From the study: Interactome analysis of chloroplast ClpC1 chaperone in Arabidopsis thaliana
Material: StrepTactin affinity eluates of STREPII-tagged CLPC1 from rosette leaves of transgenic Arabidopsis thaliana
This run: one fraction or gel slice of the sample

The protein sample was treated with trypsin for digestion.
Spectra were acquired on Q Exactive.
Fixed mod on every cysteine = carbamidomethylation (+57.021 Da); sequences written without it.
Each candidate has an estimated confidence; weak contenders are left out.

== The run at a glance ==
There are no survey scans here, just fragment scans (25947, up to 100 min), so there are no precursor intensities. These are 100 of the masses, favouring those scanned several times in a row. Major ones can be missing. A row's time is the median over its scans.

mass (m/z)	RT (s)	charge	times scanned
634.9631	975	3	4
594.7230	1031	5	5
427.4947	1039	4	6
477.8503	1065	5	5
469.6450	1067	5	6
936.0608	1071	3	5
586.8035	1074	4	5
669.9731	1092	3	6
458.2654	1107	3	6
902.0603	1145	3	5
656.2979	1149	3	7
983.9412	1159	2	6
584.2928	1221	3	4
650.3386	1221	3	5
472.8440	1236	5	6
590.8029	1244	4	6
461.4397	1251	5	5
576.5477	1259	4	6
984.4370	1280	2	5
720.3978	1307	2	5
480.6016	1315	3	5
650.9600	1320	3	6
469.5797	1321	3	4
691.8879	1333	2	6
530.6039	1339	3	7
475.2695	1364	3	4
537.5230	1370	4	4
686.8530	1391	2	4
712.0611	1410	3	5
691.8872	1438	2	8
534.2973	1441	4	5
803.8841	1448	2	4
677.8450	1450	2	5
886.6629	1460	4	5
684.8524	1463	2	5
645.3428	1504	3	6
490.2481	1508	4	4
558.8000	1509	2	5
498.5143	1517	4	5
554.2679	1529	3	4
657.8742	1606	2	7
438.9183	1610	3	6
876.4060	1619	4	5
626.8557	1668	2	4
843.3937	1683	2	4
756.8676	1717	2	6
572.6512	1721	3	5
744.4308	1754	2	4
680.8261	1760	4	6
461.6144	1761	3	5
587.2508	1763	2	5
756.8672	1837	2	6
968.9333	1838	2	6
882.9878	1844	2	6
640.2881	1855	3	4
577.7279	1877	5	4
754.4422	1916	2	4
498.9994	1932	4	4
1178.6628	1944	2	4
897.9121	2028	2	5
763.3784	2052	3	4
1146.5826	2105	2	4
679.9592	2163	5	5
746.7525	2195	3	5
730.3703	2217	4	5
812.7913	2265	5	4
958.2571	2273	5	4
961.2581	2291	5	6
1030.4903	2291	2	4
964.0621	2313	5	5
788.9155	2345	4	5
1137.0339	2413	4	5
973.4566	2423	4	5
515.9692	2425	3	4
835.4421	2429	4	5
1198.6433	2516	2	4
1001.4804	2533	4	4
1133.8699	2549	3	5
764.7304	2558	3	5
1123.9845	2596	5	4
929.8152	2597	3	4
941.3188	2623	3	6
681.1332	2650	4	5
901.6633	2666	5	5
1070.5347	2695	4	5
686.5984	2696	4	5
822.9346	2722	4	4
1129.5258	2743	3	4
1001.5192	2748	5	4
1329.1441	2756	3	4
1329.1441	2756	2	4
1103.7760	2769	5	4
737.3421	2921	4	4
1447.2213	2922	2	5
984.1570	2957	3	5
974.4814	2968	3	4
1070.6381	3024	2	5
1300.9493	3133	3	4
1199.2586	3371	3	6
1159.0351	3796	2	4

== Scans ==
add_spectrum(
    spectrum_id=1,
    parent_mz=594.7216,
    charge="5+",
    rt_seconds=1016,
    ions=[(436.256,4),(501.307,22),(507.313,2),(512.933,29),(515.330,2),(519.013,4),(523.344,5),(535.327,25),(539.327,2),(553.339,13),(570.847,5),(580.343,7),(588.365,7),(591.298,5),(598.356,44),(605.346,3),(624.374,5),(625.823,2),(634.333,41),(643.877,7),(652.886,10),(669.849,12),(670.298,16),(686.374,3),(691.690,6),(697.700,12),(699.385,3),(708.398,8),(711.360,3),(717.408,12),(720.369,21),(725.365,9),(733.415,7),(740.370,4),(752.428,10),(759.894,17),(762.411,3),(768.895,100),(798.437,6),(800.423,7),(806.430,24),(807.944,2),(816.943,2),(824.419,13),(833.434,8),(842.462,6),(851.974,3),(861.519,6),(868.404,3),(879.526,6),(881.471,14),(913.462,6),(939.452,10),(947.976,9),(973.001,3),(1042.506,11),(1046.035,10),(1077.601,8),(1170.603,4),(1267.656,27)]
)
Candidate: EVKPVPTKPVTQEPTAPKEDEAPPKEK
Probability: 99%
Source protein: Protein TIC 62, chloroplastic (TIC62, Q8H0U5)
Fragment ions: 436.256 -> b4-H2O, 501.307 -> y4, 512.933 -> y14^3, 535.327 -> b5-H2O, 553.339 -> b5, 580.343 -> y5-H2O, 598.356 -> y5, 624.374 -> int(PTKPVT), 625.823 -> y11-NH3^2, 634.333 -> y11^2, 643.877 -> b12-H2O^2, 652.886 -> b12^2, 669.849 -> y12^2, 686.374 -> b19^3, 697.700 -> y19^3, 708.398 -> b13-H2O^2, 711.360 -> y13-H2O^2, 717.408 -> b13^2, 720.369 -> y13^2, 733.415 -> b7-H2O, 759.894 -> y14-H2O^2, 768.895 -> y14^2, 798.437 -> y7, 806.430 -> y22^3, 807.944 -> b15-NH3^2, 824.419 -> y15-H2O^2, 833.434 -> y15^2, 851.974 -> b16^2, 861.519 -> b8-H2O, 879.526 -> b8, 913.462 -> y8, 939.452 -> y17-NH3^2, 947.976 -> y17^2, 1042.506 -> y9, 1046.035 -> y19^2, 1170.603 -> y10, 1267.656 -> y11

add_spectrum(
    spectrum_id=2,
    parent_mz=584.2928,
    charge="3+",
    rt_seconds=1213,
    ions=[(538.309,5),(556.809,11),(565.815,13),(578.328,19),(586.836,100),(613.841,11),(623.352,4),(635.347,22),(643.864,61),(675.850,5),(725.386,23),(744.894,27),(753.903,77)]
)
Candidate: DEGYNPSYGARPLRR
Probability: 90%
Source protein: Chaperone protein ClpC1, chloroplastic (CLPC1, Q9FI56)
Fragment ions: 538.309 -> y9^2, 578.328 -> y10-NH3^2, 586.836 -> y10^2, 635.347 -> y11-NH3^2, 643.864 -> y11^2, 725.386 -> y12^2, 744.894 -> y13-H2O^2, 753.903 -> y13^2

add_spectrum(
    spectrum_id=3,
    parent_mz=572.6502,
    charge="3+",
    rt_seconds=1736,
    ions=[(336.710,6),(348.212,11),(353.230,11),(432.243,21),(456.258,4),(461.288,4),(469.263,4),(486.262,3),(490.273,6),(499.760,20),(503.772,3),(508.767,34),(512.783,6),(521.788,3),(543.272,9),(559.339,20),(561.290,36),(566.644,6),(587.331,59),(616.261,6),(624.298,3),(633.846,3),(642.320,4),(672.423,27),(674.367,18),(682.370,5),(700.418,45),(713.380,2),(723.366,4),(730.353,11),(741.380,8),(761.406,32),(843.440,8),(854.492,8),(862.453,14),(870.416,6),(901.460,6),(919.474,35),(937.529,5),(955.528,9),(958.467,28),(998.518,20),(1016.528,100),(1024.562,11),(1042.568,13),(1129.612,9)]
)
Candidate: [Gln->pyro-Glu]-QKLPHLPGTSIEGVEK
Probability: 99%
Source protein: Transketolase-1, chloroplastic (TKL-1, Q8RWV0)
Fragment ions: 432.243 -> y4, 461.288 -> int(LPHL), 469.263 -> b9-H2O^2, 499.760 -> y10-H2O^2, 508.767 -> y10^2, 512.783 -> b10-H2O^2, 521.788 -> b10^2, 543.272 -> y5-H2O, 559.339 -> a5, 561.290 -> y5, 566.644 -> parent-H2O^3, 587.331 -> b5, 633.846 -> y12^2, 672.423 -> a6, 674.367 -> y6, 682.370 -> y13^2, 700.418 -> b6, 761.406 -> y7, 854.492 -> b8, 862.453 -> y8, 901.460 -> y9-H2O, 919.474 -> y9, 937.529 -> b9-H2O, 955.528 -> b9, 998.518 -> y10-H2O, 1016.528 -> y10, 1024.562 -> b10-H2O, 1042.568 -> b10, 1129.612 -> y11

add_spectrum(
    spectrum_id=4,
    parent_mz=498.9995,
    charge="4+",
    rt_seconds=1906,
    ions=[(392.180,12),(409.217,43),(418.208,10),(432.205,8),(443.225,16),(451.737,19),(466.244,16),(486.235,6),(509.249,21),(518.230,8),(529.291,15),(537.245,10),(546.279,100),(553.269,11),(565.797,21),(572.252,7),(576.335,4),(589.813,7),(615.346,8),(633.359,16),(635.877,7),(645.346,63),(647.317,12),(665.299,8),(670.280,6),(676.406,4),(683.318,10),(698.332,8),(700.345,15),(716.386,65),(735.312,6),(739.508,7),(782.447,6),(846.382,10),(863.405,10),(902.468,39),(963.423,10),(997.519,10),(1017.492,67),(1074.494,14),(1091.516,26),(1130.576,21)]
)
Candidate: KAEHSFYLDWAVHSFR
Probability: 85%
Alternatives: KSEHAFYLDWAVHSFR, probability 10%
Source protein: 5-methyltetrahydropteroyltriglutamate--homocysteine methyltransferase 2 (MS2, Q9SRV5)
Fragment ions under the best match: 392.180 -> int(YLD), 409.217 -> y3, 432.205 -> b7^2, 443.225 -> y7-NH3^2, 451.737 -> y7^2, 466.244 -> b4, 486.235 -> int(LDWA), 509.249 -> y8^2, 546.279 -> y4, 553.269 -> b5, 565.797 -> y9^2, 645.346 -> y5, 647.317 -> y10^2, 683.318 -> b6-NH3, 700.345 -> b6, 716.386 -> y6, 846.382 -> b7-NH3, 863.405 -> b7, 902.468 -> y7, 1017.492 -> y8, 1074.494 -> b9-NH3, 1091.516 -> b9, 1130.576 -> y9

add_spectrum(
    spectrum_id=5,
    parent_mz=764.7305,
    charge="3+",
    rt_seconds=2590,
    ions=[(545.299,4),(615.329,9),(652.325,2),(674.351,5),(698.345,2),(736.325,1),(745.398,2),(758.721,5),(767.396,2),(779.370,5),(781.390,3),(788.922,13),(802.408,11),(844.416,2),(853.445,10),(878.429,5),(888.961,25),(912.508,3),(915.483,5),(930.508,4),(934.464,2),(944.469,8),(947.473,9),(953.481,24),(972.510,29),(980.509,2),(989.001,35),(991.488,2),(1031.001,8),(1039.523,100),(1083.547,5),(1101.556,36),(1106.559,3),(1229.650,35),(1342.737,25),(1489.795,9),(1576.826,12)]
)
Candidate: TLTAEAESFLKEGIQEQLER
Probability: 99%
Source protein: ATP synthase subunit alpha, chloroplastic (atpA, P56757)
Fragment ions: 545.299 -> y4, 615.329 -> y10^2, 652.325 -> b12-NH3^2, 674.351 -> y5, 698.345 -> b7-H2O, 745.398 -> y12^2, 758.721 -> parent-H2O^3, 788.922 -> y13^2, 802.408 -> y6, 853.445 -> y14^2, 888.961 -> y15^2, 915.483 -> y7, 944.469 -> y16-H2O^2, 953.481 -> y16^2, 972.510 -> y8, 989.001 -> y17^2, 1031.001 -> y18-NH3^2, 1039.523 -> y18^2, 1083.547 -> y9-H2O, 1101.556 -> y9, 1229.650 -> y10, 1342.737 -> y11, 1489.795 -> y12, 1576.826 -> y13

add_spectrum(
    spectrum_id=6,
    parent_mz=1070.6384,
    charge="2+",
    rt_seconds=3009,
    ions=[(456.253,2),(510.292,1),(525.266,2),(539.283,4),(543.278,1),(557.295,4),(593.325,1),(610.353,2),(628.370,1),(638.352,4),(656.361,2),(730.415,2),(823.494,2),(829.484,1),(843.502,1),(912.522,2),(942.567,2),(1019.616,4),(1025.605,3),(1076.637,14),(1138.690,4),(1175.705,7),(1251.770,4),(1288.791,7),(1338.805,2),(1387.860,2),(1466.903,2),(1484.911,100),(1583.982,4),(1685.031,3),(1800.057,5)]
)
Candidate: ALGVDTVPVLVGPVSYLLLSK
Probability: 99%
Source protein: 5-methyltetrahydropteroyltriglutamate--homocysteine methyltransferase 1 (MS1, O50008)
Fragment ions: 539.283 -> b6-H2O, 557.295 -> b6, 628.370 -> a7, 638.352 -> b7-H2O, 656.361 -> b7, 823.494 -> y7, 1019.616 -> y9, 1076.637 -> y10, 1175.705 -> y11, 1288.791 -> y12, 1387.860 -> y13, 1466.903 -> y14-H2O, 1484.911 -> y14, 1583.982 -> y15, 1685.031 -> y16, 1800.057 -> y17

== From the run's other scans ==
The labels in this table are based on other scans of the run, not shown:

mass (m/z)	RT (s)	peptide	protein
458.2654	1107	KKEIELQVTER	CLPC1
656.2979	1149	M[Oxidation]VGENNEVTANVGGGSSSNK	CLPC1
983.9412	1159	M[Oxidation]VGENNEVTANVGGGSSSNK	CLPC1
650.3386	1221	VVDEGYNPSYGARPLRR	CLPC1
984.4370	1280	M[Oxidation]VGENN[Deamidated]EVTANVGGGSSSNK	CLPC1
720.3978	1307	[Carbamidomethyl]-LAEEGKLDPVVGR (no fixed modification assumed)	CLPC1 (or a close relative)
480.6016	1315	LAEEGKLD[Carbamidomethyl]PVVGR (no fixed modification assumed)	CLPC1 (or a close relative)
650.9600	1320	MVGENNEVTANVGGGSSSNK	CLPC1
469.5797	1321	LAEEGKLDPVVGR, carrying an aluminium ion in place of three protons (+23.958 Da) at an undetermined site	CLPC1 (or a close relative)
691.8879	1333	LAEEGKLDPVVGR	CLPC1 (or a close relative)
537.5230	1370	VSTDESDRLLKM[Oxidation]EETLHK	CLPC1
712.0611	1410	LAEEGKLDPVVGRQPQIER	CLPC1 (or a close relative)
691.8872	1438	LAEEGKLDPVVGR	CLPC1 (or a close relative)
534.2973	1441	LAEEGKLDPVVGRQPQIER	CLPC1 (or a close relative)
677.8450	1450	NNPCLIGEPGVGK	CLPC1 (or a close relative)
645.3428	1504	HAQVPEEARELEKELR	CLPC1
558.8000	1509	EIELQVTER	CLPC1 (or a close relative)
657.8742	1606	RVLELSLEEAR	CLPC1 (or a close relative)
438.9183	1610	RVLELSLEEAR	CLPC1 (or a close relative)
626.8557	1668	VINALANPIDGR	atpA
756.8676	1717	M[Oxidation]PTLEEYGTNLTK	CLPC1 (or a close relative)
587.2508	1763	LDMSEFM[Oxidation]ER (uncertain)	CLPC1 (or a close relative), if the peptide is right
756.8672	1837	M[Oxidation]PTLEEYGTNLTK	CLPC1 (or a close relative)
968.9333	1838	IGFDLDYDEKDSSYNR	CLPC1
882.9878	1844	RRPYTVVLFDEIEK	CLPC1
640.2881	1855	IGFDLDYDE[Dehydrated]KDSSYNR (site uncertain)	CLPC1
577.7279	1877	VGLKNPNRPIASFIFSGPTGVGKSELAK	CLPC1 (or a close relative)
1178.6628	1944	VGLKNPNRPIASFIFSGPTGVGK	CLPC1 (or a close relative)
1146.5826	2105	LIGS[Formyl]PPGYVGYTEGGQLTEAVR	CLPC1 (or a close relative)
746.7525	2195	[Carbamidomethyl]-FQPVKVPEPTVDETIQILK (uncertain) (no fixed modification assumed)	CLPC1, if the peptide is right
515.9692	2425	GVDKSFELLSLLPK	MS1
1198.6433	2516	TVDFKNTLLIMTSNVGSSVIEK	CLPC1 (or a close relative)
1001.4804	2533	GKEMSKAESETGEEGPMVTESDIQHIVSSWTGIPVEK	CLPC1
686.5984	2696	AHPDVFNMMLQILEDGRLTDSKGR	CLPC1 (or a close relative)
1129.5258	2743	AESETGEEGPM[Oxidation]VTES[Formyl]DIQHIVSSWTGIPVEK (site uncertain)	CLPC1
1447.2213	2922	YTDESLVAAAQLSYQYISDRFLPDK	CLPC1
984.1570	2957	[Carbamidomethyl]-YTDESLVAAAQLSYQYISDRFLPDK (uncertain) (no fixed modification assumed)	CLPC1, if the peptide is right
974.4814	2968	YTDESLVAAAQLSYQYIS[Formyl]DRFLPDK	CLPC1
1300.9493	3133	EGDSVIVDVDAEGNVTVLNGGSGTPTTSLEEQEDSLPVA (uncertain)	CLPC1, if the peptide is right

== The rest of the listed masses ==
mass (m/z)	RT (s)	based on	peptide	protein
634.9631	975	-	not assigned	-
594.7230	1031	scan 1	EVKPVPTKPVTQEPTAPKEDEAPPKEK	TIC62
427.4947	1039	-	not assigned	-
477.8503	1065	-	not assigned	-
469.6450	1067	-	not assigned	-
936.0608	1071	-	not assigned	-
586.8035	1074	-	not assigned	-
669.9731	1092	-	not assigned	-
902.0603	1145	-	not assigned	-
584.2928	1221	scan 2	DEGYNPSYGARPLRR	CLPC1
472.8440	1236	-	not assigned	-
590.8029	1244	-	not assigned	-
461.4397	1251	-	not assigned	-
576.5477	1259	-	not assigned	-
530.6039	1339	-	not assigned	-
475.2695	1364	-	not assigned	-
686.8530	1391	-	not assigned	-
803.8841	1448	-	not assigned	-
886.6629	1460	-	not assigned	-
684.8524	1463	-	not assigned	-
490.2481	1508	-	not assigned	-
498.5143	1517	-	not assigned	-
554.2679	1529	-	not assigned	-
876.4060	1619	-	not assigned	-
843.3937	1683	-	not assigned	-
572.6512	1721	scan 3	[Gln->pyro-Glu]-QKLPHLPGTSIEGVEK	TKL-1
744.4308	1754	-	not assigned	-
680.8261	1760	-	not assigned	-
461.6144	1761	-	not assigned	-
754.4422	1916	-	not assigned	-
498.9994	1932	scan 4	KAEHSFYLDWAVHSFR	MS2
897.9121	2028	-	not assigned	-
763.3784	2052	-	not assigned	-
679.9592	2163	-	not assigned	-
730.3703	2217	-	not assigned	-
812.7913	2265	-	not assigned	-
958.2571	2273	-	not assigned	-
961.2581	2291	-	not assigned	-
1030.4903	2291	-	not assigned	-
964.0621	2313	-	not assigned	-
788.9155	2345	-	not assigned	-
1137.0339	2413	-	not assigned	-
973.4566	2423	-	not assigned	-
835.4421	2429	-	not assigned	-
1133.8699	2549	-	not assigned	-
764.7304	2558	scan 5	TLTAEAESFLKEGIQEQLER	atpA
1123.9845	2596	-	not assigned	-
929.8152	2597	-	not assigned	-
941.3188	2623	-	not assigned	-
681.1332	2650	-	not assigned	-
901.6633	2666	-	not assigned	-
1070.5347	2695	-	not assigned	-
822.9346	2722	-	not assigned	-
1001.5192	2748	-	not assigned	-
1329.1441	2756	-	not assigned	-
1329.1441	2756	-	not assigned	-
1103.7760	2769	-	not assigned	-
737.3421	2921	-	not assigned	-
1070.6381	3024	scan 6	ALGVDTVPVLVGPVSYLLLSK	MS1
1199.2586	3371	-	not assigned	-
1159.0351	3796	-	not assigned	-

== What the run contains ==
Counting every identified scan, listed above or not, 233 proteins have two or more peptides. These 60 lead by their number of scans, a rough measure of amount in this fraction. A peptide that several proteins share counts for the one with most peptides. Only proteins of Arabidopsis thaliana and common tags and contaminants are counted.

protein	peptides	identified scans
Chaperone protein ClpC1, chloroplastic (CLPC1, Q9FI56)	202	4815
Trypsin (P00761, Sus scrofa), a common contaminant	26	126
ATP synthase subunit alpha, chloroplastic (atpA, P56757)	30	94
5-methyltetrahydropteroyltriglutamate--homocysteine methyltransferase 1 (MS1, O50008)	29	78
Transketolase-1, chloroplastic (TKL-1, Q8RWV0)	24	65
Heat shock 70 kDa protein 1 (HSP70-1, P22953)	22	56
Heat shock 70 kDa protein 6, chloroplastic (HSP70-6, Q9STW6)	25	55
V-type proton ATPase catalytic subunit A (VHA-A, O23654)	30	47
Heat shock protein 90-5, chloroplastic (HSP90-5, Q9SIF2)	28	40
Myrosinase 2 (TGG2, Q9C5C2)	16	37
Heat shock protein 90-2 (HSP90-2, P55737)	19	35
Subtilisin-like protease SBT1.7 (SBT1.7, O65351)	18	34
Ribulose bisphosphate carboxylase large chain (rbcL, O03042)	19	32
Subtilisin-like protease SBT1.4 (SBT1.4, Q9LVJ1)	15	31
DEAD-box ATP-dependent RNA helicase 37 (RH37, Q84W89)	17	30
Alpha-glucan phosphorylase 2, cytosolic (PHS2, Q9SD76)	22	29
Subtilisin-like protease SBT1.8 (SBT1.8, Q9ZUF6)	19	29
Chaperonin 60 subunit alpha 1, chloroplastic (CPN60A1, P21238)	16	26
Ribulose bisphosphate carboxylase/oxygenase activase, chloroplastic (RCA, P10896)	15	25
ATP synthase subunit alpha, mitochondrial (ATPA, P92549)	12	25
Flocculation protein (DUF1296) (At3g07660, Q0WUY5)	15	24
Acetyl-coenzyme A carboxylase carboxyl transferase subunit alpha, chloroplastic (CAC3, Q9LD43)	17	23
Chaperonin 60 subunit beta 1, chloroplastic (CPN60B1, P21240)	17	22
Elongation factor 2 (LOS1, Q9ASR1)	16	21
Lipoxygenase 2, chloroplastic (LOX2, P38418)	15	21
Asparagine synthetase [glutamine-hydrolyzing] 2 (ASN2, Q9LV77)	11	21
Heat shock 70 kDa protein BIP1 (BIP1, Q9LKR3) (or a close relative)	13	18
Probable phosphoglucomutase, cytoplasmic 1 (At1g23190, O49299)	12	18
Putative elongation factor TypA-like SVR3, chloroplastic (SVR3, F4K410)	9	17
Subtilisin-like protease SBT1.6 (SBT1.6, O49607)	11	16
Elongation factor G, chloroplastic (CPEFG, Q9SI75)	10	16
At4g22010 (SKS4, O65449)	9	16
Proline--tRNA ligase, cytoplasmic (At3g62120, Q9M1R2)	12	15
2-isopropylmalate synthase 1, chloroplastic (IPMS1, Q9LPR4)	11	15
Pyrophosphate--fructose 6-phosphate 1-phosphotransferase subunit alpha 1 (PFP-ALPHA1, Q9SYP2)	11	15
5-methyltetrahydropteroyltriglutamate--homocysteine methyltransferase 2 (MS2, Q9SRV5)	9	15
Protein HIGH CHLOROPHYLL FLUORESCENCE PHENOTYPE 173, chloroplastic (HCF173, Q8W4D6)	10	14
Coatomer subunit gamma (At4g34450, Q0WW26)	12	13
Chaperonin CPN60-like 1, mitochondrial (At2g33210, Q8L7B5)	11	13
Heat shock 70 kDa protein 3 (HSP70-3, O65719)	10	13
Catalase-3 (CAT3, Q42547)	10	13
Keratin, type II cytoskeletal 1 (KRT1, P04264, Homo sapiens), a common contaminant	10	13
ABC transporter E family member 2 (ABCE2, Q8LPJ4)	9	13
T-complex protein 1 subunit theta (CCT8, Q94K05)	9	13
Heat shock 70 kDa protein 10, mitochondrial (HSP70-10, Q9LDZ0)	10	12
Glyceraldehyde-3-phosphate dehydrogenase GAPC2, cytosolic (GAPC2, Q9FX54)	9	12
Trifunctional UDP-glucose 4,6-dehydratase/UDP-4-keto-6-deoxy-D-glucose 3,5-epimerase/UDP-4-keto-L-rhamnose-reductase RHM1 (RHM1, Q9SYM5)	9	12
Delta-1-pyrroline-5-carboxylate synthase A (P5CSA, P54887)	9	12
Cell division control protein 48 homolog A (CDC48A, P54609)	9	11
T-complex protein 1 subunit eta (CCT7, Q9SF16)	9	11
Elongation factor 1-alpha 1 (A1, P0DH99)	8	11
Tubulin beta-4 chain (TUBB4, P24636)	7	11
Chaperonin CPN60, mitochondrial (CPN60, P29197)	7	11
Endoplasmin homolog (HSP90-7, Q9STX5)	9	10
4-hydroxy-3-methylbut-2-en-1-yl diphosphate synthase (ferredoxin), chloroplastic (ISPG, F4K0E8)	9	10
T-complex protein 1 subunit zeta 1 (CCT6A, Q9M888)	9	10
Threonine--tRNA ligase, chloroplastic/mitochondrial 2 (EMB2761, F4IFC5)	8	10
Glyceraldehyde-3-phosphate dehydrogenase GAPA1, chloroplastic (GAPA1, P25856)	8	10
Glyceraldehyde-3-phosphate dehydrogenase GAPB, chloroplastic (GAPB, P25857)	8	10
Formate--tetrahydrofolate ligase (THFS, Q9SPK5)	7	10